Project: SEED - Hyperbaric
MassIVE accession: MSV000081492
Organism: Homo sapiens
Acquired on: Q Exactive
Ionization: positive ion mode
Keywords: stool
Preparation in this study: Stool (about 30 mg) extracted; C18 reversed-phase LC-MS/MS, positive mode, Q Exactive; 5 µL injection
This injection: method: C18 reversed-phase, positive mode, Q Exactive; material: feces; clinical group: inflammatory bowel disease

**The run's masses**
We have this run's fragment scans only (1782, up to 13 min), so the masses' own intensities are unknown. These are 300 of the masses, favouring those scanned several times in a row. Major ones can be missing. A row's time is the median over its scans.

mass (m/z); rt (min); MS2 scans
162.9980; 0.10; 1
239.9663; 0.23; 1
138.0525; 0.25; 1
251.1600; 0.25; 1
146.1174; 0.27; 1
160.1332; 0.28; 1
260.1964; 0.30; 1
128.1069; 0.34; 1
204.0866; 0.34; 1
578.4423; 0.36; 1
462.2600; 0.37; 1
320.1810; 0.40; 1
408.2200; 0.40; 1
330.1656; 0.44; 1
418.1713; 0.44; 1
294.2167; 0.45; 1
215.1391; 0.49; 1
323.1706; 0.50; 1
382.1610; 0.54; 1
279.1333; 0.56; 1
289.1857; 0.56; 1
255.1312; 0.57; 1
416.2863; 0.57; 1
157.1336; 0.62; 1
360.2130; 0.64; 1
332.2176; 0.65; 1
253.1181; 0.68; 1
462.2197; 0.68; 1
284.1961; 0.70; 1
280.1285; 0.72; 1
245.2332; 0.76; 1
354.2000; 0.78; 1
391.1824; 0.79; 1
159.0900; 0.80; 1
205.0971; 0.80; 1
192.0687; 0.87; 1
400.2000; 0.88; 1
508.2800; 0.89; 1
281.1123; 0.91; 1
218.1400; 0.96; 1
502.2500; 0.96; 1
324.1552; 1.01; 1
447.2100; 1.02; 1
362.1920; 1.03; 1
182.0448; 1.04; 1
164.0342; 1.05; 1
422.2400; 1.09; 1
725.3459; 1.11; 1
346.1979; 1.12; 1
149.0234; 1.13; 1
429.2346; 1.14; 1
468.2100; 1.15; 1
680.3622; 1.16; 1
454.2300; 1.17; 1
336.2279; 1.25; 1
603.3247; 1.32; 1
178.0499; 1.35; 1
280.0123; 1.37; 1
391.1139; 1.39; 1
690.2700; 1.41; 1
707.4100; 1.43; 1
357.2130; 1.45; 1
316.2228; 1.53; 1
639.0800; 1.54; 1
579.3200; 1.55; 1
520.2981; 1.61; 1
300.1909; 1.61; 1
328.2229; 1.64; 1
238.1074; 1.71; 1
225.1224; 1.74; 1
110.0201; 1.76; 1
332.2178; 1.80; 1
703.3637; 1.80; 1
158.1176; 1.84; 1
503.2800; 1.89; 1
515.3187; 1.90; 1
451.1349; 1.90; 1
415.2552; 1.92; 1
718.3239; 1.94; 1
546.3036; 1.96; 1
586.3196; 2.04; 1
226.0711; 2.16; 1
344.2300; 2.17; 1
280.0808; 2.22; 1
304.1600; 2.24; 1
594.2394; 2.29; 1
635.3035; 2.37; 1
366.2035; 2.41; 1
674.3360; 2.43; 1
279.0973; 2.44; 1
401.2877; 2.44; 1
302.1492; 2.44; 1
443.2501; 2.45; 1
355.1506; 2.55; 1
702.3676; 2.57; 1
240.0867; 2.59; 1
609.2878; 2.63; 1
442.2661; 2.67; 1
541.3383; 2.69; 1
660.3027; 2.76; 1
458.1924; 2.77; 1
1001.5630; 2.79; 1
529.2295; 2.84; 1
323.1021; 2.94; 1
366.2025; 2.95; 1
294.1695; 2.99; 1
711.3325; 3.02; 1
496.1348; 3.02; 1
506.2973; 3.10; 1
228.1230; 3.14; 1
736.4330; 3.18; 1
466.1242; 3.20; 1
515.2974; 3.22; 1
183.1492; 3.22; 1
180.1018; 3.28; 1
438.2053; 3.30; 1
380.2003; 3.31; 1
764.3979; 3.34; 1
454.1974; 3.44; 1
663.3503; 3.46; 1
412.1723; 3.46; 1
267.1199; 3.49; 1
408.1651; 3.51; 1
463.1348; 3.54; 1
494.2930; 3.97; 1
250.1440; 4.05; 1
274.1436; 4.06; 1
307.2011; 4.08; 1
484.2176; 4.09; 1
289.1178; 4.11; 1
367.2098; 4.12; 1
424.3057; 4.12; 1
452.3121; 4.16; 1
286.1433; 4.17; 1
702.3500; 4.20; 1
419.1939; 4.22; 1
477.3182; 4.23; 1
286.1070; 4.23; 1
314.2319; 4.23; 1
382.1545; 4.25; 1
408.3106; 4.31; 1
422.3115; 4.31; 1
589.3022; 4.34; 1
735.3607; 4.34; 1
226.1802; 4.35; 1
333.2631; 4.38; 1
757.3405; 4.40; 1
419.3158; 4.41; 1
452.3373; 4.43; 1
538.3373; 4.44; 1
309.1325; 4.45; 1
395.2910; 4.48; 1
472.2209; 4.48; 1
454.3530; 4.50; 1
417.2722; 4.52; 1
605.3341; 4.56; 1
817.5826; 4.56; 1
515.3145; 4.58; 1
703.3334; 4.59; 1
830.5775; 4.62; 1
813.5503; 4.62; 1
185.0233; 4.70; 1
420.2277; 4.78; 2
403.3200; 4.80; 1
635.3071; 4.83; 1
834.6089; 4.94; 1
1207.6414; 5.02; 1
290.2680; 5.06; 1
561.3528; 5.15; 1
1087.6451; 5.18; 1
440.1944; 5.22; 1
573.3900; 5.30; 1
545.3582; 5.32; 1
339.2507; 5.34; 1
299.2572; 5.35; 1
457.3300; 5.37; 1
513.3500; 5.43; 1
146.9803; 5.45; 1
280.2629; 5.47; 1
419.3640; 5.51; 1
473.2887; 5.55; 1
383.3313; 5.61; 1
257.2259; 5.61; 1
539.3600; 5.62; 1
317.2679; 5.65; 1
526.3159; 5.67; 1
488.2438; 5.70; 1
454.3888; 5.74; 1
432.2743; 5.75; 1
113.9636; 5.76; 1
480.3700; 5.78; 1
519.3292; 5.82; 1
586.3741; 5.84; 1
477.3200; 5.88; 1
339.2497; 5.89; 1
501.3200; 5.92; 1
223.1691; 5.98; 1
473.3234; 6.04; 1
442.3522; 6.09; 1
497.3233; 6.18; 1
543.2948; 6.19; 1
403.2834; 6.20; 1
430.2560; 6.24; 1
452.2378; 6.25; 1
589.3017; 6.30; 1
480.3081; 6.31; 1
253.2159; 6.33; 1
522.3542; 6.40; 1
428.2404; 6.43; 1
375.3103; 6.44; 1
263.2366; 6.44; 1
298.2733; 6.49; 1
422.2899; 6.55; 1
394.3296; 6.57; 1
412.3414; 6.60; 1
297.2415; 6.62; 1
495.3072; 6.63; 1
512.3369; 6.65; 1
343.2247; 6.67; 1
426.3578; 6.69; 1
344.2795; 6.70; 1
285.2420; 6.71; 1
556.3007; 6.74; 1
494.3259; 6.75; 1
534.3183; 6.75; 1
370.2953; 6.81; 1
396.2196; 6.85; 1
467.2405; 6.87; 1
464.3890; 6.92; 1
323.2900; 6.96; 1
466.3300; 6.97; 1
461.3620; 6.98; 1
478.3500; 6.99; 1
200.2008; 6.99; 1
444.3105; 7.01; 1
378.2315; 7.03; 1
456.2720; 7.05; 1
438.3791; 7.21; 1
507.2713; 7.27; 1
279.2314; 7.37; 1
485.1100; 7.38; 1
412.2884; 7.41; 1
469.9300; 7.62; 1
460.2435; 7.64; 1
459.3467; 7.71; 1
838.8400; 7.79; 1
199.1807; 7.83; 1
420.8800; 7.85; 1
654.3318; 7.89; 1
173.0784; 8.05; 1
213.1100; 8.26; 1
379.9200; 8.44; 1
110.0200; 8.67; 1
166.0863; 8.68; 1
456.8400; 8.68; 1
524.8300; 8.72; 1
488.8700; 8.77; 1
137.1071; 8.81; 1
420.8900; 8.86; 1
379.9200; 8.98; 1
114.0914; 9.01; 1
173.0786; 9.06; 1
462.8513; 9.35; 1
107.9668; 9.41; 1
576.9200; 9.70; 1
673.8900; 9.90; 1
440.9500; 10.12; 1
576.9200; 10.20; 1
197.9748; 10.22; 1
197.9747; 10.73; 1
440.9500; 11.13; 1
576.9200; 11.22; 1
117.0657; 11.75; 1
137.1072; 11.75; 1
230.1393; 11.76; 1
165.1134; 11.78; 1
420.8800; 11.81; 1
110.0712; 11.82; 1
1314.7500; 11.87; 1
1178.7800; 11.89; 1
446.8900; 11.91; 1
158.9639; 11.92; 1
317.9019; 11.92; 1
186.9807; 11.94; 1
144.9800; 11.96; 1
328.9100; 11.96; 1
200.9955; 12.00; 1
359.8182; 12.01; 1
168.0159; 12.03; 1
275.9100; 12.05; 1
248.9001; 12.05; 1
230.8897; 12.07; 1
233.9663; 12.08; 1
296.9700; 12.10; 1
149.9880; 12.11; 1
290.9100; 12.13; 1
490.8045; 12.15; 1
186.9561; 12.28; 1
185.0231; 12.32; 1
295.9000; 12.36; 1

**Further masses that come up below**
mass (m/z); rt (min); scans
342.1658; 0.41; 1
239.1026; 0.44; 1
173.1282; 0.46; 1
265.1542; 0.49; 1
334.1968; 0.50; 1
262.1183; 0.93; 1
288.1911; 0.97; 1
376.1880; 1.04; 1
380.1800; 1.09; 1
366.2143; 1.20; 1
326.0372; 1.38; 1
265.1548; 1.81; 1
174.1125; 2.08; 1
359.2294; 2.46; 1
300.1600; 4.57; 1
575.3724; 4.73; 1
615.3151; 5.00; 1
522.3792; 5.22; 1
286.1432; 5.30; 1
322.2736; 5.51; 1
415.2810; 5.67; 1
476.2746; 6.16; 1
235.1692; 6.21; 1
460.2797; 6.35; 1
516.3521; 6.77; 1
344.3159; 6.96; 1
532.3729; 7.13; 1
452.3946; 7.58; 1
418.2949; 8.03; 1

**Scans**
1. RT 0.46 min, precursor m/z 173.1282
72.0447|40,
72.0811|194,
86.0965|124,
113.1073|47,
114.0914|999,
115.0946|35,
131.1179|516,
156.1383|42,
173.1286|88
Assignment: Level 2: N-(4-acetamidobutyl)acetamide | C8H16N2O2 | [M+H]+ | N(CCCCNC(C)=O)C(C)=O. Belongs to Organic acids and derivatives / Carboxylic acids and derivatives.
Fragment ions: m/z 173.1286 C8H17N2O2+ (precursor) | m/z 131.1179 C6H15N2O+ loss of C2H2O | m/z 114.0914 C6H12NO+ from *CCCCNC(C)=O | m/z 113.1073 C6H13N2+ loss of C2H4O2 | m/z 86.0965 C5H12N+ loss of C3H5NO2 | m/z 72.0811 C4H10N+ loss of C4H7NO2 | m/z 72.0447 C3H6NO+ loss of C5H11NO

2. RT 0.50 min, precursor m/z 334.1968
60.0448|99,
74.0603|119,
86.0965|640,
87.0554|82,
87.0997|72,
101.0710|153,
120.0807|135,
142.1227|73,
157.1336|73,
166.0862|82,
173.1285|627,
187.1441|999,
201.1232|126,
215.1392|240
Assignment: Tentatively Leu-Thr-Thr, CC(C)CC(N)C(=O)NC(C(=O)NC(C(=O)O)C(C)O)C(C)O or a related isomer (C14H27N3O6, [M+H]+).
Possible structures for C14H27N3O6 [M+H]+ (probability): 0.28 Leu-Thr-Thr, CC(C)CC(N)C(=O)NC(C(=O)NC(C(=O)O)C(C)O)C(C)O | 0.08 Ile-Thr-Thr, CCC(C)C(N)C(=O)NC(C(=O)NC(C(=O)O)C(C)O)C(C)O | 0.64 something else
Fragment ions: m/z 215.1392 C10H19N2O3+ loss of C4H9NO3 | m/z 201.1232 C9H17N2O3+ loss of C5H11NO3 | m/z 187.1441 C9H19N2O2+ loss of C5H9NO4 | m/z 173.1285 C8H17N2O2+ loss of C6H11NO4 | m/z 166.0862 C9H12NO2+ | m/z 157.1336 C8H17N2O+ loss of C6H11NO5 | m/z 142.1227 C8H16NO+ loss of C6H12N2O5 | m/z 120.0807 C8H10N+ | m/z 101.0710 C4H9N2O+ | m/z 87.0554 C3H7N2O+ | m/z 86.0965 C5H12N+ | m/z 74.0603 C3H8NO+ | m/z 60.0448 C2H6NO+

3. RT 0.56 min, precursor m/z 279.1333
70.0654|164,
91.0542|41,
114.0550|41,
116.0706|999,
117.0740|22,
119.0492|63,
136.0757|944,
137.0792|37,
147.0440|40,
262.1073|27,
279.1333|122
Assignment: tyrosyl-proline, C14H18N2O4, [M+H]+, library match (level 2). SMILES NC(Cc1ccc(O)cc1)C(=O)N1CCCC1C(=O)O. Compound class: Organic acids and derivatives / Carboxylic acids and derivatives.
Fragment ions: m/z 279.1333 C14H19N2O4+ (precursor) | m/z 262.1073 C14H16NO4+ loss of NH3 | m/z 147.0440 C9H7O2+ loss of C5H12N2O2 | m/z 136.0757 C8H10NO+ tyrosine immonium | m/z 119.0492 C8H7O+ loss of C6H12N2O3 | m/z 116.0706 C5H10NO2+ from *N1CCCC1C(=O)O | m/z 114.0550 C5H8NO2+ from *N1CCCC1C(=O)O | m/z 91.0542 C7H7+ benzyl/tropylium | m/z 70.0654 C4H8N+ pyrrolinium (proline/pyrrolidine immonium)

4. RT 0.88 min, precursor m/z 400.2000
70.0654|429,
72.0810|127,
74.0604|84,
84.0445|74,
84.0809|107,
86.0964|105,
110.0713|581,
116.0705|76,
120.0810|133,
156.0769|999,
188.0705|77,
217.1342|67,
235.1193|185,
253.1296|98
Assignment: Tentatively NC(Cc1ccccc1)C(=O)N1CCCC1C(=O)NC(Cc1cnc[nH]1)C(=O)O or a related isomer (C20H25N5O4, [M+H]+). Likely class: Polypeptides.
Fragment ions: m/z 253.1296 C11H17N4O3+ loss of C9H9NO | m/z 235.1193 C11H15N4O2+ loss of C9H11NO2 | m/z 217.1342 C13H17N2O+ loss of C7H9N3O3 | m/z 188.0705 C11H10NO2+ | m/z 156.0769 C6H10N3O2+ | m/z 120.0810 C8H10N+ | m/z 116.0705 C5H10NO2+ | m/z 110.0713 C5H8N3+ | m/z 86.0964 C5H12N+ | m/z 84.0809 C5H10N+ | m/z 84.0445 C4H6NO+ | m/z 74.0604 C3H8NO+ | m/z 72.0810 C4H10N+ | m/z 70.0654 C4H8N+

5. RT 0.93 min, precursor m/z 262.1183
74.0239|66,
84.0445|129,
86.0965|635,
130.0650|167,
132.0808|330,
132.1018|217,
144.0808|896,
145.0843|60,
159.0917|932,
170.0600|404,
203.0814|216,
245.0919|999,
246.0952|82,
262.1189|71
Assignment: Tentative: Trp-gly (C13H15N3O3, [M+H]+), NC(Cc1c[nH]c2ccccc12)C(=O)NCC(=O)O, or a close isomer. Class: Carboxylic acids and derivatives.
Fragment ions: m/z 262.1189 C13H16N3O3+ (precursor) | m/z 245.0919 C13H13N2O3+ loss of NH3 | m/z 203.0814 C11H11N2O2+ loss of C2H5NO | m/z 170.0600 C11H8NO+ loss of C2H8N2O2 | m/z 159.0917 C10H11N2+ loss of C3H5NO3 | m/z 144.0808 C10H10N+ loss of C3H6N2O3 | m/z 132.0808 C9H10N+ loss of C4H6N2O3 | m/z 130.0650 C9H8N+ loss of C4H8N2O3 | m/z 74.0239 C2H4NO2+ loss of C11H12N2O

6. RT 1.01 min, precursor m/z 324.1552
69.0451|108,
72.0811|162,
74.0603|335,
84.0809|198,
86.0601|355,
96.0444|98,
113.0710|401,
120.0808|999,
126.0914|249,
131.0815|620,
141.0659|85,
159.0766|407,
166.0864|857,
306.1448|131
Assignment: Tentatively Gly-Thr-Phe, CC(O)C(NC(=O)CN)C(=O)NC(Cc1ccccc1)C(=O)O or a related isomer (C15H21N3O5, [M+H]+). Likely class: Carboxylic acids and derivatives.
Fragment ions: m/z 306.1448 C15H20N3O4+ loss of H2O | m/z 166.0864 C9H12NO2+ loss of C6H10N2O3 | m/z 159.0766 C6H11N2O3+ loss of C9H11NO2 | m/z 141.0659 C6H9N2O2+ loss of C9H13NO3 | m/z 131.0815 C5H11N2O2+ loss of C10H11NO3 | m/z 126.0914 C7H12NO+ loss of C8H10N2O4 | m/z 120.0808 C8H10N+ | m/z 113.0710 C5H9N2O+ | m/z 96.0444 C5H6NO+ | m/z 86.0601 C4H8NO+ | m/z 84.0809 C5H10N+ | m/z 74.0603 C3H8NO+ | m/z 72.0811 C4H10N+ | m/z 69.0451 C3H5N2+

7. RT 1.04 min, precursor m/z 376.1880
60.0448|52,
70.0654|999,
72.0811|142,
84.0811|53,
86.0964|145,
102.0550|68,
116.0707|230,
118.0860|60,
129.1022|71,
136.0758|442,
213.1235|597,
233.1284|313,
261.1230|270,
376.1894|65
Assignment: Tentatively Tyr-Pro-Pro, NC(Cc1ccc(O)cc1)C(=O)N1CCCC1C(=O)N1CCCC1C(=O)O or a related isomer (C19H25N3O5, [M+H]+). Likely class: Polypeptides.
Fragment ions: m/z 376.1894 C19H26N3O5+ (precursor) | m/z 261.1230 C14H17N2O3+ loss of C5H9NO2 | m/z 233.1284 C13H17N2O2+ loss of C6H9NO3 | m/z 213.1235 C10H17N2O3+ loss of C9H9NO2 | m/z 136.0758 C8H10NO+ | m/z 129.1022 C6H13N2O+ | m/z 118.0860 C5H12NO2+ | m/z 116.0707 C5H10NO2+ | m/z 102.0550 C4H8NO2+ | m/z 86.0964 C5H12N+ | m/z 84.0811 C5H10N+ | m/z 72.0811 C4H10N+ | m/z 70.0654 C4H8N+ | m/z 60.0448 C2H6NO+

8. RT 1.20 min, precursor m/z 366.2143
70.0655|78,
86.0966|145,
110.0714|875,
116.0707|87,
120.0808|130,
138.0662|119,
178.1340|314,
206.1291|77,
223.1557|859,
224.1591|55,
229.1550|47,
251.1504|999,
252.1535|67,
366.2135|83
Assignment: Tentatively CC(C)CC(NC(=O)C(N)Cc1cnc[nH]1)C(=O)N1CCCC1C(=O)O or a related isomer (C17H27N5O4, [M+H]+).
Possible structures for C17H27N5O4 [M+H]+ (probability): 0.26 CC(C)CC(NC(=O)C(N)Cc1cnc[nH]1)C(=O)N1CCCC1C(=O)O | 0.16 CCC(C)C(NC(=O)C(N)Cc1cnc[nH]1)C(=O)N1CCCC1C(=O)O | 0.58 something else
Fragment ions: m/z 366.2135 C17H28N5O4+ (precursor) | m/z 251.1504 C12H19N4O2+ loss of C5H9NO2 | m/z 229.1550 C11H21N2O3+ loss of C6H7N3O | m/z 223.1557 C11H19N4O+ loss of C6H9NO3 | m/z 206.1291 C11H16N3O+ loss of C6H12N2O3 | m/z 178.1340 C10H16N3+ loss of C7H12N2O4 | m/z 138.0662 C6H8N3O+ | m/z 120.0808 C8H10N+ | m/z 116.0707 C5H10NO2+ | m/z 110.0714 C5H8N3+ | m/z 86.0966 C5H12N+ | m/z 70.0655 C4H8N+

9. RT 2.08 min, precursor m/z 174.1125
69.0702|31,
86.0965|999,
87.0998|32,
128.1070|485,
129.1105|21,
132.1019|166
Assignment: Tentatively N-acetyl-l-leucine, CC(=O)NC(CC(C)C)C(=O)O or a related isomer (C8H15NO3, [M+H]+).
Fragment ions: m/z 132.1019 C6H14NO2+ loss of C2H2O | m/z 128.1070 C7H14NO+ loss of CH2O2 | m/z 86.0965 C5H12N+ loss of C3H4O3

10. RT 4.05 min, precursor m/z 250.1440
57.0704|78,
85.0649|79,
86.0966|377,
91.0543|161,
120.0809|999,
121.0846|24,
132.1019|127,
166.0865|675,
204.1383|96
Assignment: 2-pentanamido-3-phenylpropanoic acid, C14H19NO3, [M+H]+, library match (level 2). SMILES CCCCC(=O)NC(Cc1ccccc1)C(=O)O Isomers are not excluded.
Fragment ions: m/z 204.1383 C13H18NO+ loss of CH2O2 | m/z 166.0865 C9H12NO2+ from *NC(Cc1ccccc1)C(=O)O | m/z 132.1019 C6H14NO2+ loss of C8H6O | m/z 120.0809 C8H10N+ phenylalanine immonium | m/z 91.0543 C7H7+ benzyl/tropylium | m/z 86.0966 C5H12N+ loss of C9H8O3 | m/z 85.0649 C5H9O+ from *C(=O)CCCC | m/z 57.0704 C4H9+ from *CCCC

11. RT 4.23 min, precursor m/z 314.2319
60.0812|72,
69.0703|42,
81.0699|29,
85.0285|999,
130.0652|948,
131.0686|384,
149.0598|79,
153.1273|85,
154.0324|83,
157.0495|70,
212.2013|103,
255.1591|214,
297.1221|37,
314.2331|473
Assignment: Level 3: CAR 10:1 | C17H31NO4 | [M+H]+. The chain is known only by its carbons and double bonds.
Fragment ions: m/z 314.2331 C17H32NO4+ (precursor) | m/z 255.1591 C14H23O4+ loss of C3H9N | m/z 212.2013 C13H26NO+ loss of C4H6O3 | m/z 157.0495 C7H9O4+ loss of C10H23N | m/z 153.1273 C10H17O+ loss of C7H15NO3 | m/z 149.0598 C9H9O2+ | m/z 130.0652 C9H8N+ | m/z 85.0285 C4H5O2+ | m/z 69.0703 C5H9+ | m/z 60.0812 C3H10N+

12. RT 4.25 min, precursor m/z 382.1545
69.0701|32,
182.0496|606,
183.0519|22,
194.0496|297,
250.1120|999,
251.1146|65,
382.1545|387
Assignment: [M+H]+ of C16H23N5O4S, probably CSc1nc(NCC=C(C)C)c2ncn(C3OC(CO)C(O)C3O)c2n1.
Possible structures for C16H23N5O4S [M+H]+ (probability): 0.77 CSc1nc(NCC=C(C)C)c2ncn(C3OC(CO)C(O)C3O)c2n1 | 0.23 something else
Fragment ions: m/z 382.1545 C16H24N5O4S+ (precursor) | m/z 250.1120 C11H16N5S+ from *n1cnc2c(NCC=C(C)C)nc(SC)nc21 | m/z 194.0496 C7H8N5S+ loss of C9H16O4 | m/z 182.0496 C6H8N5S+

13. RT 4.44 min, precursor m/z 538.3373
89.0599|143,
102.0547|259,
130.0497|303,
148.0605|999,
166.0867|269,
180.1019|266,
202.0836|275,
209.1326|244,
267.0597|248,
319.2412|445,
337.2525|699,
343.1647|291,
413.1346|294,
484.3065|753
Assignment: Tentative: Glu-CA (C29H47NO8, [M+H]+), CC12CCC(O)CC1CC(O)C1C2CC(O)C2(C)C(C(C)CCC(=O)NC(CCC(=O)O)C(=O)O)CCC12, or a close isomer.
Fragment ions: m/z 484.3065 C29H42NO5+ loss of 3 H2O | m/z 209.1326 C16H17+ | m/z 148.0605 C5H10NO4+ | m/z 130.0497 C5H8NO3+ | m/z 102.0547 C4H8NO2+

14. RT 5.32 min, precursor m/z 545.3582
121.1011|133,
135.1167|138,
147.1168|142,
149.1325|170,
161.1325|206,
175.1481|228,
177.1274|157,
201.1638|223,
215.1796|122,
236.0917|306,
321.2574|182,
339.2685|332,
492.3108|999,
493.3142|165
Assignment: Tentatively CC(CCC(=O)Nc1ccc(O)c(C(=O)O)c1)C1CCC2C3C(O)CC4CC(O)CCC4(C)C3CCC12C or a related isomer (C31H45NO6, [M+NH4]+). Likely class: Steroids and steroid derivatives.
Possible structures for C31H45NO6 [M+NH4]+ (probability): 0.22 CC(CCC(=O)Nc1ccc(O)c(C(=O)O)c1)C1CCC2C3C(O)CC4CC(O)CCC4(C)C3CCC12C | 0.78 something else
Fragment ions: m/z 492.3108 C31H42NO4+ loss of 2 H2O + NH3 | m/z 339.2685 C24H35O+ | m/z 321.2574 C24H33+ | m/z 236.0917 C12H14NO4+ | m/z 215.1796 C16H23+ | m/z 201.1638 C15H21+ | m/z 177.1274 C12H17O+ | m/z 175.1481 C13H19+ | m/z 161.1325 C12H17+ | m/z 149.1325 C11H17+ | m/z 147.1168 C11H15+ | m/z 135.1167 C10H15+ | m/z 121.1011 C9H13+

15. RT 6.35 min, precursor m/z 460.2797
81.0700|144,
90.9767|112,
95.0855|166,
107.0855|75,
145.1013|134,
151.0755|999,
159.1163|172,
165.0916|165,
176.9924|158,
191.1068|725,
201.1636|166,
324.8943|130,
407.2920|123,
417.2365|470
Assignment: Tentatively the lipid LPE O-16:1 (C21H44NO6P, [M+Na]+). This scan alone may not settle the call.
Fragment ions: m/z 417.2365 C19H39NaO6P+ loss of C2H5N | m/z 407.2920 C21H44O5P+ loss of NNaO | m/z 201.1636 C15H21+ | m/z 191.1068 C12H15O2+ | m/z 176.9924 C3H7NaO5P+ | m/z 165.0916 C10H13O2+ | m/z 159.1163 C12H15+ | m/z 151.0755 C9H11O2+ | m/z 145.1013 C11H13+ | m/z 107.0855 C8H11+ | m/z 95.0855 C7H11+ | m/z 81.0700 C6H9+

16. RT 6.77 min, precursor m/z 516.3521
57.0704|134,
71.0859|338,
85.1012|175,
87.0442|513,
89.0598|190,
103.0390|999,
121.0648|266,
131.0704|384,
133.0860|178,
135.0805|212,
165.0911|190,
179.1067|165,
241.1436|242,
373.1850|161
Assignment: Tentatively CCCCCCCCCc1ccc(OCCOCCOCCOCCOCCOCC(=O)O)cc1 or a related isomer (C27H46O8, [M+NH4]+).
Possible structures for C27H46O8 [M+NH4]+ (probability): 0.42 CCCCCCCCCc1ccc(OCCOCCOCCOCCOCCOCC(=O)O)cc1 | 0.08 CCC(C)CCC(CC)c1ccc(OCCOCCOCCOCCOCCOCC(=O)O)cc1 | 0.50 something else
Fragment ions: m/z 373.1850 C18H29O8+ loss of C9H21N | m/z 241.1436 C13H21O4+ | m/z 179.1067 C11H15O2+ | m/z 165.0911 C10H13O2+ | m/z 135.0805 C9H11O+ | m/z 131.0704 C6H11O3+ | m/z 121.0648 C8H9O+ | m/z 103.0390 C4H7O3+ | m/z 87.0442 C4H7O2+ | m/z 85.1012 C6H13+ | m/z 71.0859 C5H11+ | m/z 57.0704 C4H9+

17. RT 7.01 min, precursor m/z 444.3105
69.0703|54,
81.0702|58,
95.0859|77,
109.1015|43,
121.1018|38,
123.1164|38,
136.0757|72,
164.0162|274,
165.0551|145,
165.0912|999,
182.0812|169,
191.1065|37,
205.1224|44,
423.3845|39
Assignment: Tentative: FA 18:2 amide of tyrosine (C27H41NO4, [M+H]+). (N-acyl amide).
Fragment ions: m/z 205.1224 C13H17O2+ | m/z 191.1065 C12H15O2+ | m/z 182.0812 C9H12NO3+ | m/z 165.0912 C10H13O2+ | m/z 165.0551 C9H9O3+ | m/z 136.0757 C8H10NO+ | m/z 123.1164 C9H15+ | m/z 121.1018 C9H13+ | m/z 109.1015 C8H13+ | m/z 95.0859 C7H11+ | m/z 81.0702 C6H9+ | m/z 69.0703 C5H9+

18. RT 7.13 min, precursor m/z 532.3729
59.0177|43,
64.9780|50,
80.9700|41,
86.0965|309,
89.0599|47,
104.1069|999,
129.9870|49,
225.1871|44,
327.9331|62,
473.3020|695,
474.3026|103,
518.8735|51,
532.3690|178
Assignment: Probably LPC O-18:0, C26H56NO6P, as [M+Na]+.
Fragment ions: m/z 532.3690 C26H56NNaO6P+ (precursor) | m/z 473.3020 C23H47NaO6P+ loss of C3H9N | m/z 104.1069 C5H14NO+ | m/z 86.0965 C5H12N+

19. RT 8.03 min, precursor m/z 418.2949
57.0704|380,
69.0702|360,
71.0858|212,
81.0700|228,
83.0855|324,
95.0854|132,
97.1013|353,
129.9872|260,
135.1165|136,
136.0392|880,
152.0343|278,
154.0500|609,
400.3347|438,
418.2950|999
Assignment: Tentatively the lipid FA 18:1 amide of 5-aminosalicylic acid (C25H39NO4, [M+H]+).
Fragment ions: m/z 418.2950 C25H40NO4+ (precursor) | m/z 154.0500 C7H8NO3+ | m/z 152.0343 C7H6NO3+ | m/z 136.0392 C7H6NO2+ | m/z 135.1165 C10H15+ | m/z 97.1013 C7H13+ | m/z 95.0854 C7H11+ | m/z 83.0855 C6H11+ | m/z 81.0700 C6H9+ | m/z 71.0858 C5H11+ | m/z 69.0702 C5H9+ | m/z 57.0704 C4H9+

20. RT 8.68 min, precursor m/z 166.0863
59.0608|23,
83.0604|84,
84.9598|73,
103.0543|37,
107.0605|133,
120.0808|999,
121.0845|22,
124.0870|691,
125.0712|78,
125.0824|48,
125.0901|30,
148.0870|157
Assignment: [M+H]+ of C9H11NO2: Phenylalanine, NC(Cc1ccccc1)C(=O)O. Likely class: Carboxylic acids and derivatives.
Possible structures for C9H11NO2 [M+H]+ (probability): 0.90 Phenylalanine, NC(Cc1ccccc1)C(=O)O | 0.10 something else
Fragment ions: m/z 120.0808 C8H10N+ phenylalanine immonium

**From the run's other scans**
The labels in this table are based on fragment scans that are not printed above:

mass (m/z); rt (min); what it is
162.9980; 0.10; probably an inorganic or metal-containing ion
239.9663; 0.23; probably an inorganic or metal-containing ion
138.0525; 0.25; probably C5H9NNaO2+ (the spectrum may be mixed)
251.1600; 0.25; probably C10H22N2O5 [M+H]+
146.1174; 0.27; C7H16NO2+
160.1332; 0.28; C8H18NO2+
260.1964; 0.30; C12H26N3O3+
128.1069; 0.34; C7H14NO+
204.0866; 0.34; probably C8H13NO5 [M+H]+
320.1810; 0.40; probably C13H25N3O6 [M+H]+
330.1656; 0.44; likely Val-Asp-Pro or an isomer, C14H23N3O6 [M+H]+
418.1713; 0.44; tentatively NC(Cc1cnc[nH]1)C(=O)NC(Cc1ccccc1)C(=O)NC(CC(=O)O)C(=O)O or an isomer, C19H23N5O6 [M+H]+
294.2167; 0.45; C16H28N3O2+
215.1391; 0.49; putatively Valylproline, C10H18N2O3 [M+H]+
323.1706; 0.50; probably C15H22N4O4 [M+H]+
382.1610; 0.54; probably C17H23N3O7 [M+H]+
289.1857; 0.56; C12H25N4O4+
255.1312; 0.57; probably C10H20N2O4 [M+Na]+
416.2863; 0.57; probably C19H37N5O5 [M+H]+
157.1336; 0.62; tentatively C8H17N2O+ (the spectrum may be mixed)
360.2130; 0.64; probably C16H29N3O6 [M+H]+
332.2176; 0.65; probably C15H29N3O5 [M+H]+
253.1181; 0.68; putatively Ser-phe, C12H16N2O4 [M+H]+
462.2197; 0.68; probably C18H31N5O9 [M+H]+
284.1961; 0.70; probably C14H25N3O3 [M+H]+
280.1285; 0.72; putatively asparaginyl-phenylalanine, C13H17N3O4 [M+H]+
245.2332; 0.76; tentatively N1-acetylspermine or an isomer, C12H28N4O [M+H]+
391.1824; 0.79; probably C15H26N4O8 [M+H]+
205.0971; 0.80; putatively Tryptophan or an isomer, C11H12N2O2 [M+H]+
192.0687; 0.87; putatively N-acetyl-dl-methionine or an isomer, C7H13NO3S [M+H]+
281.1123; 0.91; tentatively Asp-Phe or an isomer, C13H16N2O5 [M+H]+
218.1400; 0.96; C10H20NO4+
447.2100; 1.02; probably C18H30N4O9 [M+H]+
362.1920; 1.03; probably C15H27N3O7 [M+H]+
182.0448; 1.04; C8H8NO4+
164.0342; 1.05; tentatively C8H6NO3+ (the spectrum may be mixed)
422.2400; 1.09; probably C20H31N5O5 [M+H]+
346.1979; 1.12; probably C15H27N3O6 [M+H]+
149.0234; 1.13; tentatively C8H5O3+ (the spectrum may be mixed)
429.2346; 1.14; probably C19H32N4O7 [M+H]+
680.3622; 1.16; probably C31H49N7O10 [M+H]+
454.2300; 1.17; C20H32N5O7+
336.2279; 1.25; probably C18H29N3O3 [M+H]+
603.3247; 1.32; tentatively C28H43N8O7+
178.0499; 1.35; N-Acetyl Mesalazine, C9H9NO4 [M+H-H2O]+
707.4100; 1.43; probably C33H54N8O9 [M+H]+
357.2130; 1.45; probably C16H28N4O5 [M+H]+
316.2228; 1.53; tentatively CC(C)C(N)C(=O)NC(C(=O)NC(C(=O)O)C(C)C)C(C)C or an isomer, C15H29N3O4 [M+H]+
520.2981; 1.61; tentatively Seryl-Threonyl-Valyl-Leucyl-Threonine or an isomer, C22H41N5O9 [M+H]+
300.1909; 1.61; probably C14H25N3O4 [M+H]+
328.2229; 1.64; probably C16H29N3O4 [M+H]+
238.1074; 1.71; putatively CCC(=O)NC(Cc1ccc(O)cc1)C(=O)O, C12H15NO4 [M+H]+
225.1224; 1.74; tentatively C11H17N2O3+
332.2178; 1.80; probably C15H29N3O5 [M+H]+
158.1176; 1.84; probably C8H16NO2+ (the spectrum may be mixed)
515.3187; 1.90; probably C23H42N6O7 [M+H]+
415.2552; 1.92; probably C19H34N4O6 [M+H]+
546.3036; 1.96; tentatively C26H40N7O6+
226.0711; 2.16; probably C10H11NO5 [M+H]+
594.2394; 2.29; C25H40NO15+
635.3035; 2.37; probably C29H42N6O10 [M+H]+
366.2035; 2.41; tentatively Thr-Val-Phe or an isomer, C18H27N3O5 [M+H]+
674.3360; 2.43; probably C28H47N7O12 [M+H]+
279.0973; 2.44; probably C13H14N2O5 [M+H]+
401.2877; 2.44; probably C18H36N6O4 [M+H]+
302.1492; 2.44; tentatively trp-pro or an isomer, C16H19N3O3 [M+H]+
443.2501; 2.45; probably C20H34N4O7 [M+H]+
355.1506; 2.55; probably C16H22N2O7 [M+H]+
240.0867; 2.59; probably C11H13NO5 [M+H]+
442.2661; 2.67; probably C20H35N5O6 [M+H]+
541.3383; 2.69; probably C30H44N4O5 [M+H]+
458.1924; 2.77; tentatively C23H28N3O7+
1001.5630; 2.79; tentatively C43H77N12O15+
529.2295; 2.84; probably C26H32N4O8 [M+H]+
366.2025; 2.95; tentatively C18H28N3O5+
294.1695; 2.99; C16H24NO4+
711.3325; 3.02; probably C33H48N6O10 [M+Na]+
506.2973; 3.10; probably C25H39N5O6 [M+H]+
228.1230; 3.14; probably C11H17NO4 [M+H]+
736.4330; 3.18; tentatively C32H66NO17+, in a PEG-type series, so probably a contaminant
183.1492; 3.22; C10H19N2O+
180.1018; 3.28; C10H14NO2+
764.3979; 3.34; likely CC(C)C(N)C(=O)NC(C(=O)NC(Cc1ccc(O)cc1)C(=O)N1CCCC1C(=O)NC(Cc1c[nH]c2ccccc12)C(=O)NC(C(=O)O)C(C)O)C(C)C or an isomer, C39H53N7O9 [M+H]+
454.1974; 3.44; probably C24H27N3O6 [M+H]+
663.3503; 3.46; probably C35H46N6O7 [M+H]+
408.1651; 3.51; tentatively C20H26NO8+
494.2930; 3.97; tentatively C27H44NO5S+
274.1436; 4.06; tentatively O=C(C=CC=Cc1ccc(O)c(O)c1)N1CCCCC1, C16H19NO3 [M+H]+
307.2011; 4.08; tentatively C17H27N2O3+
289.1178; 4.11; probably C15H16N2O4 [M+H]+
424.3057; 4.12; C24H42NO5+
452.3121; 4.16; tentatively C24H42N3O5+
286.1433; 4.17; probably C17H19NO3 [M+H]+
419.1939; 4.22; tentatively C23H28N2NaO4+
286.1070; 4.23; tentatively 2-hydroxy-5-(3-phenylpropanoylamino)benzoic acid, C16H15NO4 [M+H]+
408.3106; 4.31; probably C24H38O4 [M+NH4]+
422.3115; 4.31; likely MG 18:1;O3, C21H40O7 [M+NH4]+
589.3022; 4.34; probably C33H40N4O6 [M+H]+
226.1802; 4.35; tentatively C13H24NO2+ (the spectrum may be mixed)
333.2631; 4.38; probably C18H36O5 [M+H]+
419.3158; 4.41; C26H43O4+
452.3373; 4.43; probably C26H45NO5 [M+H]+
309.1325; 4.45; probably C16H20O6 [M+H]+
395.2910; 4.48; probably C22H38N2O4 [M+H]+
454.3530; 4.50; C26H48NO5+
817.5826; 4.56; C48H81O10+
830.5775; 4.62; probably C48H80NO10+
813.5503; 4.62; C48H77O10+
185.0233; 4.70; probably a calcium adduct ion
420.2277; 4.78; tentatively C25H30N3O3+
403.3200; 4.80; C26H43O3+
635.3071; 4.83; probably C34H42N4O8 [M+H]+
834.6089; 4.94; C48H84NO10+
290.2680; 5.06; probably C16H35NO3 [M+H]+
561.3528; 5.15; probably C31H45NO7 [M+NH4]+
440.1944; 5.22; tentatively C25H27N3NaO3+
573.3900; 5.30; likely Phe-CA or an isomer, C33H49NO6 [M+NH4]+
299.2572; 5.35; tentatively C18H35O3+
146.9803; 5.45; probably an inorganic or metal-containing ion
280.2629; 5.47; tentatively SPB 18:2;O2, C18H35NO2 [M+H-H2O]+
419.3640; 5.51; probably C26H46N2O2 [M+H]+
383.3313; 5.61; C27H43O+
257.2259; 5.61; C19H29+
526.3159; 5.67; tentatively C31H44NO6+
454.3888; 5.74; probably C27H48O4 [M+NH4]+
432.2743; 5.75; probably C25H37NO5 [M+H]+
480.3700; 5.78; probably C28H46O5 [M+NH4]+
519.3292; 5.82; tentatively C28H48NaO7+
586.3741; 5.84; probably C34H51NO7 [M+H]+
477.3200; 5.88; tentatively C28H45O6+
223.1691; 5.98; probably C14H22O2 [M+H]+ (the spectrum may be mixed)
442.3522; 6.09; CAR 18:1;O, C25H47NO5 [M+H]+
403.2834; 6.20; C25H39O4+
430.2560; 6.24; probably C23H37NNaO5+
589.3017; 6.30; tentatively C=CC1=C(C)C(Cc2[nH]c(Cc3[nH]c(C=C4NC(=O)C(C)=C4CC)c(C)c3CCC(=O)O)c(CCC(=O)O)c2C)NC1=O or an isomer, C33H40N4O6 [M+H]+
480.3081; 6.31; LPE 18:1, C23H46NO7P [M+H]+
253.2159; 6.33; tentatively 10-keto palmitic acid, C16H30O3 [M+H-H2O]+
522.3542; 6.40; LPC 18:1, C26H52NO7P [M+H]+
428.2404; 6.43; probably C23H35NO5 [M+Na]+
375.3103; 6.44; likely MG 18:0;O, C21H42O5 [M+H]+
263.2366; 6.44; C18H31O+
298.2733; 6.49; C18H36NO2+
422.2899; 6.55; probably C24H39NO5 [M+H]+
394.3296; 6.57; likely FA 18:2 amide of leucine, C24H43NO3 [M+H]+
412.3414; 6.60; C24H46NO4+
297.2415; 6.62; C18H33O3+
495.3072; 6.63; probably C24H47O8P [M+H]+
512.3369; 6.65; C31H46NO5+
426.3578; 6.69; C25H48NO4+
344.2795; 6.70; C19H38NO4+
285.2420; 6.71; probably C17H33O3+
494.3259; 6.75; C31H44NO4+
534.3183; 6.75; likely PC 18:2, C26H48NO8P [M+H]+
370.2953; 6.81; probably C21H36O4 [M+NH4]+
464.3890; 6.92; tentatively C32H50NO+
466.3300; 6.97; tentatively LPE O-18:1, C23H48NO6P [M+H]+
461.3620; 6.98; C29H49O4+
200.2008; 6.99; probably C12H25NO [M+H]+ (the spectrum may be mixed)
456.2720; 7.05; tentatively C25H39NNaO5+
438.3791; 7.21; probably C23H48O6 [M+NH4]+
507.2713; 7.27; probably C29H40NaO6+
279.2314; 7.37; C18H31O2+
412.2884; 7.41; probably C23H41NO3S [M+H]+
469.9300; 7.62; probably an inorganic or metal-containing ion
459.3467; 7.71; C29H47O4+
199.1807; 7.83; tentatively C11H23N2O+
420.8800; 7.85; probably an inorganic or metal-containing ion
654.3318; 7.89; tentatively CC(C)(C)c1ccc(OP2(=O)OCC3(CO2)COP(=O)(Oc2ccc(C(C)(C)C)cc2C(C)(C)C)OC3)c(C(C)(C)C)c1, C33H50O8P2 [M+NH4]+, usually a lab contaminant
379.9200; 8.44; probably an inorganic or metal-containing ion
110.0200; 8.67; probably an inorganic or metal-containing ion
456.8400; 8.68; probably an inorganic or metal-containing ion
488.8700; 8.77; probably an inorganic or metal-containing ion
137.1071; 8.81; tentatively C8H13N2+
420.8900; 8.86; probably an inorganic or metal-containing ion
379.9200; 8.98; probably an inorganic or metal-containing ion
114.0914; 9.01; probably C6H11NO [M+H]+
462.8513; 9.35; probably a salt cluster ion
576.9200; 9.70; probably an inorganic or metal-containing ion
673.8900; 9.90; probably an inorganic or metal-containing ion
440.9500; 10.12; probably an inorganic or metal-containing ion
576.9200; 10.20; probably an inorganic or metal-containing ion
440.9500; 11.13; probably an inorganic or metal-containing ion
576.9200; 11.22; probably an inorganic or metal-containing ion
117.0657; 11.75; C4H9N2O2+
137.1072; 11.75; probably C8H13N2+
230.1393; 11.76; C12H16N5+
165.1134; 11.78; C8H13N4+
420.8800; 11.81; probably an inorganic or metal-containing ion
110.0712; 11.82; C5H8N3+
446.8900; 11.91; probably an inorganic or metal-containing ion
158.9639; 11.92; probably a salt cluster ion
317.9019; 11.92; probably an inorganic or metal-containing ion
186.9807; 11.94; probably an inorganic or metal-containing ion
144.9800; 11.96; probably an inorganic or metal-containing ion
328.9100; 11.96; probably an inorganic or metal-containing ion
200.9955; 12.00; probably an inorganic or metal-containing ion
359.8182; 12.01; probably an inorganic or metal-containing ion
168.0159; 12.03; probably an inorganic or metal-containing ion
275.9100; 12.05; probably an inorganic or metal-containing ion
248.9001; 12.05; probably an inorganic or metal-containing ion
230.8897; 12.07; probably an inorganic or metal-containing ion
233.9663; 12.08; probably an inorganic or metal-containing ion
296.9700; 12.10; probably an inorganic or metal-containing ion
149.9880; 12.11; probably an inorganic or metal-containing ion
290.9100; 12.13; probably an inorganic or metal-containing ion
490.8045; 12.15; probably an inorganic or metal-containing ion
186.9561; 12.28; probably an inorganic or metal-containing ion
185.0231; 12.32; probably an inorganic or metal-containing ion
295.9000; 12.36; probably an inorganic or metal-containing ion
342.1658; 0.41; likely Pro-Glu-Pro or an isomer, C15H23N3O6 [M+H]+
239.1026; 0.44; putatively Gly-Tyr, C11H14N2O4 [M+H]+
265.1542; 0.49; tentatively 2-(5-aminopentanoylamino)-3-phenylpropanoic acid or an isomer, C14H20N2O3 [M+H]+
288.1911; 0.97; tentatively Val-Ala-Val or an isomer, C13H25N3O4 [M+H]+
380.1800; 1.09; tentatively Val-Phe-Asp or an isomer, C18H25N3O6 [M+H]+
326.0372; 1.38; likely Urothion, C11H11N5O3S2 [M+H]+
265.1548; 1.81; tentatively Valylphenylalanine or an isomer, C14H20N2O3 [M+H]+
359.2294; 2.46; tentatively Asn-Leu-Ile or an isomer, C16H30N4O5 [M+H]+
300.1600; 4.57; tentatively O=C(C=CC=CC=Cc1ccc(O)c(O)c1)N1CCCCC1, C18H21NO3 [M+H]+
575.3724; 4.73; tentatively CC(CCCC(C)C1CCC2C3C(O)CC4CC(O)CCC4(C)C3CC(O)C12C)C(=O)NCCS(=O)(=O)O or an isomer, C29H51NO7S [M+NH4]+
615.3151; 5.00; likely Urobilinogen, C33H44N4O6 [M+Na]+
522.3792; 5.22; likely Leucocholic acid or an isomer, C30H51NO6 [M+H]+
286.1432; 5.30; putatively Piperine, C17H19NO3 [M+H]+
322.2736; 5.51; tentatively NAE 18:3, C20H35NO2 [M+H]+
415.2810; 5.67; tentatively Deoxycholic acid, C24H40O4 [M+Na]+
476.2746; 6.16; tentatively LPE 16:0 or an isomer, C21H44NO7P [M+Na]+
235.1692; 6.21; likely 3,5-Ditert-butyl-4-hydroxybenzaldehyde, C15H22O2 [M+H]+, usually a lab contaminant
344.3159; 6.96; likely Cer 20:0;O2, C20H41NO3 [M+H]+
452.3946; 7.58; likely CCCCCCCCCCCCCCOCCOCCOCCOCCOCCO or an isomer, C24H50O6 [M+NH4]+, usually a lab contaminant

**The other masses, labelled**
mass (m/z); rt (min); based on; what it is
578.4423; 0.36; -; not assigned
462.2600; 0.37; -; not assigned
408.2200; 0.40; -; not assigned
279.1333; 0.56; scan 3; putatively tyrosyl-proline, C14H18N2O4 [M+H]+
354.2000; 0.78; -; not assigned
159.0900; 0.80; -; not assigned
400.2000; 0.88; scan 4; tentatively NC(Cc1ccccc1)C(=O)N1CCCC1C(=O)NC(Cc1cnc[nH]1)C(=O)O or an isomer, C20H25N5O4 [M+H]+
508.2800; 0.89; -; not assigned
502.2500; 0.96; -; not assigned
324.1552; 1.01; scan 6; tentatively Gly-Thr-Phe or an isomer, C15H21N3O5 [M+H]+
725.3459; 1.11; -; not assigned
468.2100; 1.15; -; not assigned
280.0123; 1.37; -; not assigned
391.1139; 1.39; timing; probably [2M+H]+ of the molecule that gives 178.0499 (N-Acetyl Mesalazine)
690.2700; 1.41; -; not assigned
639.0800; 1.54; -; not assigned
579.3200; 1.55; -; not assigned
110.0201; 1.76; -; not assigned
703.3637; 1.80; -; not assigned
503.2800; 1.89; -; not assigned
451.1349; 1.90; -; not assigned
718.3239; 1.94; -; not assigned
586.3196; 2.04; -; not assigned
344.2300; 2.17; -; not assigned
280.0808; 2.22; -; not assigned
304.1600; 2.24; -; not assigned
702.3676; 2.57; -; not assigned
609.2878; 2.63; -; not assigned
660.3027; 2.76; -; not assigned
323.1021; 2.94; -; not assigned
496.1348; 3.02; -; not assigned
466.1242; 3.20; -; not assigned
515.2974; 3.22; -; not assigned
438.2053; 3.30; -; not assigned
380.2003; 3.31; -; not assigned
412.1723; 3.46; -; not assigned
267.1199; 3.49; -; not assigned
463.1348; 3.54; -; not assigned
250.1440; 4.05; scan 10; putatively 2-pentanamido-3-phenylpropanoic acid, C14H19NO3 [M+H]+
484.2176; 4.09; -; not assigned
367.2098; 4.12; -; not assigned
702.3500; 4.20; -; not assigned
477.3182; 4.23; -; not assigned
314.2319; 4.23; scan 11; CAR 10:1, C17H31NO4 [M+H]+
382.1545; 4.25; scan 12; likely CSc1nc(NCC=C(C)C)c2ncn(C3OC(CO)C(O)C3O)c2n1, C16H23N5O4S [M+H]+
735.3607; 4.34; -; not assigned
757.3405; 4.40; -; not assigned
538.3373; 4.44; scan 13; tentatively Glu-CA or an isomer, C29H47NO8 [M+H]+
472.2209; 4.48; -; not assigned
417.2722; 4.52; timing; probably [M+Na]+ of the molecule that gives 395.2910 (C22H38N2O4)
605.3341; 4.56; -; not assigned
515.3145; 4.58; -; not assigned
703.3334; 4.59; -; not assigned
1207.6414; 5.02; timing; probably [2M+Na]+ of the molecule that gives 615.3151 (likely Urobilinogen)
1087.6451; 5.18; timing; probably [2M+H]+ of the molecule that gives 561.3528 (C31H45NO7)
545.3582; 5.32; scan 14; tentatively CC(CCC(=O)Nc1ccc(O)c(C(=O)O)c1)C1CCC2C3C(O)CC4CC(O)CCC4(C)C3CCC12C or an isomer, C31H45NO6 [M+NH4]+
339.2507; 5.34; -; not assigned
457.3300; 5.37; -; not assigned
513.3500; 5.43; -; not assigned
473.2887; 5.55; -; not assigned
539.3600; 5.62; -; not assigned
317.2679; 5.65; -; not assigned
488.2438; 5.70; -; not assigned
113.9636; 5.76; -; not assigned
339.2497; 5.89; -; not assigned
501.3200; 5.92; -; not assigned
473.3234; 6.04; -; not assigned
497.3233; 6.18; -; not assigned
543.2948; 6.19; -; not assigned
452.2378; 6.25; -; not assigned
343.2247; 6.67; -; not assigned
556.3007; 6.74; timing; probably [M+Na]+ of the molecule that gives 534.3183 (likely PC 18:2)
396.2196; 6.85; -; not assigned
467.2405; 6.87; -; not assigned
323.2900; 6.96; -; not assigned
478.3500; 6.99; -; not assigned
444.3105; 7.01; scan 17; tentatively FA 18:2 amide of tyrosine or an isomer, C27H41NO4 [M+H]+
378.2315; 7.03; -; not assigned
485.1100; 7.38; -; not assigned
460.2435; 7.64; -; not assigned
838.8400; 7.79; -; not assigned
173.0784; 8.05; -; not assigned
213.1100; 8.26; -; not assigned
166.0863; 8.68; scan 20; Phenylalanine, C9H11NO2 [M+H]+
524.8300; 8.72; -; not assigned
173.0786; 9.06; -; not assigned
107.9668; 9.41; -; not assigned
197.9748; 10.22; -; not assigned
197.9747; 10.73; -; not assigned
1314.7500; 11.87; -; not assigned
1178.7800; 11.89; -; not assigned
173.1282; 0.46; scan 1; putatively N-(4-acetamidobutyl)acetamide, C8H16N2O2 [M+H]+
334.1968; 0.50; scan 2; tentatively Leu-Thr-Thr or an isomer, C14H27N3O6 [M+H]+
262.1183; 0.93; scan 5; tentatively Trp-gly or an isomer, C13H15N3O3 [M+H]+
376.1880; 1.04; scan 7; tentatively Tyr-Pro-Pro or an isomer, C19H25N3O5 [M+H]+
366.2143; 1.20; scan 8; tentatively CC(C)CC(NC(=O)C(N)Cc1cnc[nH]1)C(=O)N1CCCC1C(=O)O or an isomer, C17H27N5O4 [M+H]+
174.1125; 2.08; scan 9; tentatively N-acetyl-l-leucine or an isomer, C8H15NO3 [M+H]+
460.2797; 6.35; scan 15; tentatively LPE O-16:1, C21H44NO6P [M+Na]+
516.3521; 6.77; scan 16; tentatively CCCCCCCCCc1ccc(OCCOCCOCCOCCOCCOCC(=O)O)cc1 or an isomer, C27H46O8 [M+NH4]+, usually a lab contaminant
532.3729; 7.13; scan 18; likely LPC O-18:0, C26H56NO6P [M+Na]+
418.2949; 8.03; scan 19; tentatively FA 18:1 amide of 5-aminosalicylic acid, C25H39NO4 [M+H]+

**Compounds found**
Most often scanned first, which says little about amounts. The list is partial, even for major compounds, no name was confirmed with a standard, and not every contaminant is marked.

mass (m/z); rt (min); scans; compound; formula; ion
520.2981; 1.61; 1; tentatively Seryl-Threonyl-Valyl-Leucyl-Threonine or an isomer; C22H41N5O9; [M+H]+
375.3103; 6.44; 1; likely MG 18:0;O; C21H42O5; [M+H]+
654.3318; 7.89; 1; tentatively CC(C)(C)c1ccc(OP2(=O)OCC3(CO2)COP(=O)(Oc2ccc(C(C)(C)C)cc2C(C)(C)C)OC3)c(C(C)(C)C)c1, usually a lab contaminant; C33H50O8P2; [M+NH4]+
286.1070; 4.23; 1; tentatively 2-hydroxy-5-(3-phenylpropanoylamino)benzoic acid; C16H15NO4; [M+H]+
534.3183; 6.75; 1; likely PC 18:2; C26H48NO8P; [M+H]+
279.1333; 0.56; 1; putatively tyrosyl-proline; C14H18N2O4; [M+H]+
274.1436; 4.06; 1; tentatively O=C(C=CC=Cc1ccc(O)c(O)c1)N1CCCCC1; C16H19NO3; [M+H]+
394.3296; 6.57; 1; likely FA 18:2 amide of leucine; C24H43NO3; [M+H]+
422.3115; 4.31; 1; likely MG 18:1;O3; C21H40O7; [M+NH4]+
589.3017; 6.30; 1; tentatively C=CC1=C(C)C(Cc2[nH]c(Cc3[nH]c(C=C4NC(=O)C(C)=C4CC)c(C)c3CCC(=O)O)c(CCC(=O)O)c2C)NC1=O or an isomer; C33H40N4O6; [M+H]+
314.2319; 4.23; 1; CAR 10:1; C17H31NO4; [M+H]+
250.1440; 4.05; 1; putatively 2-pentanamido-3-phenylpropanoic acid; C14H19NO3; [M+H]+
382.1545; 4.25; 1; likely CSc1nc(NCC=C(C)C)c2ncn(C3OC(CO)C(O)C3O)c2n1; C16H23N5O4S; [M+H]+
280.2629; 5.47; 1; tentatively SPB 18:2;O2; C18H35NO2; [M+H-H2O]+
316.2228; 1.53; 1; tentatively CC(C)C(N)C(=O)NC(C(=O)NC(C(=O)O)C(C)C)C(C)C or an isomer; C15H29N3O4; [M+H]+
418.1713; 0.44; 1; tentatively NC(Cc1cnc[nH]1)C(=O)NC(Cc1ccccc1)C(=O)NC(CC(=O)O)C(=O)O or an isomer; C19H23N5O6; [M+H]+
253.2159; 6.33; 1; tentatively 10-keto palmitic acid; C16H30O3; [M+H-H2O]+
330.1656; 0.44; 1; likely Val-Asp-Pro or an isomer; C14H23N3O6; [M+H]+
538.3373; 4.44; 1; tentatively Glu-CA or an isomer; C29H47NO8; [M+H]+
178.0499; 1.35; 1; N-Acetyl Mesalazine; C9H9NO4; [M+H-H2O]+
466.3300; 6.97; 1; tentatively LPE O-18:1; C23H48NO6P; [M+H]+
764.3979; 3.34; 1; likely CC(C)C(N)C(=O)NC(C(=O)NC(Cc1ccc(O)cc1)C(=O)N1CCCC1C(=O)NC(Cc1c[nH]c2ccccc12)C(=O)NC(C(=O)O)C(C)O)C(C)C or an isomer; C39H53N7O9; [M+H]+
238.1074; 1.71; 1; putatively CCC(=O)NC(Cc1ccc(O)cc1)C(=O)O; C12H15NO4; [M+H]+
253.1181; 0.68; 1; putatively Ser-phe; C12H16N2O4; [M+H]+
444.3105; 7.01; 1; tentatively FA 18:2 amide of tyrosine or an isomer; C27H41NO4; [M+H]+
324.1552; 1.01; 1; tentatively Gly-Thr-Phe or an isomer; C15H21N3O5; [M+H]+
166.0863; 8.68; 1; Phenylalanine; C9H11NO2; [M+H]+
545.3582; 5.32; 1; tentatively CC(CCC(=O)Nc1ccc(O)c(C(=O)O)c1)C1CCC2C3C(O)CC4CC(O)CCC4(C)C3CCC12C or an isomer; C31H45NO6; [M+NH4]+
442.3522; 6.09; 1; CAR 18:1;O; C25H47NO5; [M+H]+
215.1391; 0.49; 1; putatively Valylproline; C10H18N2O3; [M+H]+
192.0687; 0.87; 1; putatively N-acetyl-dl-methionine or an isomer; C7H13NO3S; [M+H]+
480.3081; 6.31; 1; LPE 18:1; C23H46NO7P; [M+H]+
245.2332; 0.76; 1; tentatively N1-acetylspermine or an isomer; C12H28N4O; [M+H]+
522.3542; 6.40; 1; LPC 18:1; C26H52NO7P; [M+H]+
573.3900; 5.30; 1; likely Phe-CA or an isomer; C33H49NO6; [M+NH4]+
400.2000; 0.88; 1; tentatively NC(Cc1ccccc1)C(=O)N1CCCC1C(=O)NC(Cc1cnc[nH]1)C(=O)O or an isomer; C20H25N5O4; [M+H]+
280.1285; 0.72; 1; putatively asparaginyl-phenylalanine; C13H17N3O4; [M+H]+
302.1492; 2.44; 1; tentatively trp-pro or an isomer; C16H19N3O3; [M+H]+
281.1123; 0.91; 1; tentatively Asp-Phe or an isomer; C13H16N2O5; [M+H]+
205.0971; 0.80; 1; putatively Tryptophan or an isomer; C11H12N2O2; [M+H]+
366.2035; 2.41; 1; tentatively Thr-Val-Phe or an isomer; C18H27N3O5; [M+H]+
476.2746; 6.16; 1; tentatively LPE 16:0 or an isomer; C21H44NO7P; [M+Na]+
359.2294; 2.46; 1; tentatively Asn-Leu-Ile or an isomer; C16H30N4O5; [M+H]+
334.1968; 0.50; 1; tentatively Leu-Thr-Thr or an isomer; C14H27N3O6; [M+H]+
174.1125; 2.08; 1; tentatively N-acetyl-l-leucine or an isomer; C8H15NO3; [M+H]+
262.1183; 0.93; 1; tentatively Trp-gly or an isomer; C13H15N3O3; [M+H]+
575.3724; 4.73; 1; tentatively CC(CCCC(C)C1CCC2C3C(O)CC4CC(O)CCC4(C)C3CC(O)C12C)C(=O)NCCS(=O)(=O)O or an isomer; C29H51NO7S; [M+NH4]+
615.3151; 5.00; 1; likely Urobilinogen; C33H44N4O6; [M+Na]+
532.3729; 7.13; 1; likely LPC O-18:0; C26H56NO6P; [M+Na]+
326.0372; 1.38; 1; likely Urothion; C11H11N5O3S2; [M+H]+
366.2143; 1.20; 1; tentatively CC(C)CC(NC(=O)C(N)Cc1cnc[nH]1)C(=O)N1CCCC1C(=O)O or an isomer; C17H27N5O4; [M+H]+
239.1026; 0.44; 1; putatively Gly-Tyr; C11H14N2O4; [M+H]+
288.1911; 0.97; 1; tentatively Val-Ala-Val or an isomer; C13H25N3O4; [M+H]+
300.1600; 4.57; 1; tentatively O=C(C=CC=CC=Cc1ccc(O)c(O)c1)N1CCCCC1; C18H21NO3; [M+H]+
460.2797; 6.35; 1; tentatively LPE O-16:1; C21H44NO6P; [M+Na]+
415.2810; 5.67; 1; tentatively Deoxycholic acid; C24H40O4; [M+Na]+
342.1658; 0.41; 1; likely Pro-Glu-Pro or an isomer; C15H23N3O6; [M+H]+
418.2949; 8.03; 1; tentatively FA 18:1 amide of 5-aminosalicylic acid; C25H39NO4; [M+H]+
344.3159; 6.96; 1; likely Cer 20:0;O2; C20H41NO3; [M+H]+
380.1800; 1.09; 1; tentatively Val-Phe-Asp or an isomer; C18H25N3O6; [M+H]+
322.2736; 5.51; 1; tentatively NAE 18:3; C20H35NO2; [M+H]+
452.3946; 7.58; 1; likely CCCCCCCCCCCCCCOCCOCCOCCOCCOCCO or an isomer, usually a lab contaminant; C24H50O6; [M+NH4]+
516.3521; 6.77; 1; tentatively CCCCCCCCCc1ccc(OCCOCCOCCOCCOCCOCC(=O)O)cc1 or an isomer, usually a lab contaminant; C27H46O8; [M+NH4]+
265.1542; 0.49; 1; tentatively 2-(5-aminopentanoylamino)-3-phenylpropanoic acid or an isomer; C14H20N2O3; [M+H]+
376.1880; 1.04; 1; tentatively Tyr-Pro-Pro or an isomer; C19H25N3O5; [M+H]+
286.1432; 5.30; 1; putatively Piperine; C17H19NO3; [M+H]+
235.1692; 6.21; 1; likely 3,5-Ditert-butyl-4-hydroxybenzaldehyde, usually a lab contaminant; C15H22O2; [M+H]+
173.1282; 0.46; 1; putatively N-(4-acetamidobutyl)acetamide; C8H16N2O2; [M+H]+
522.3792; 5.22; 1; likely Leucocholic acid or an isomer; C30H51NO6; [M+H]+
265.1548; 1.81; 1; tentatively Valylphenylalanine or an isomer; C14H20N2O3; [M+H]+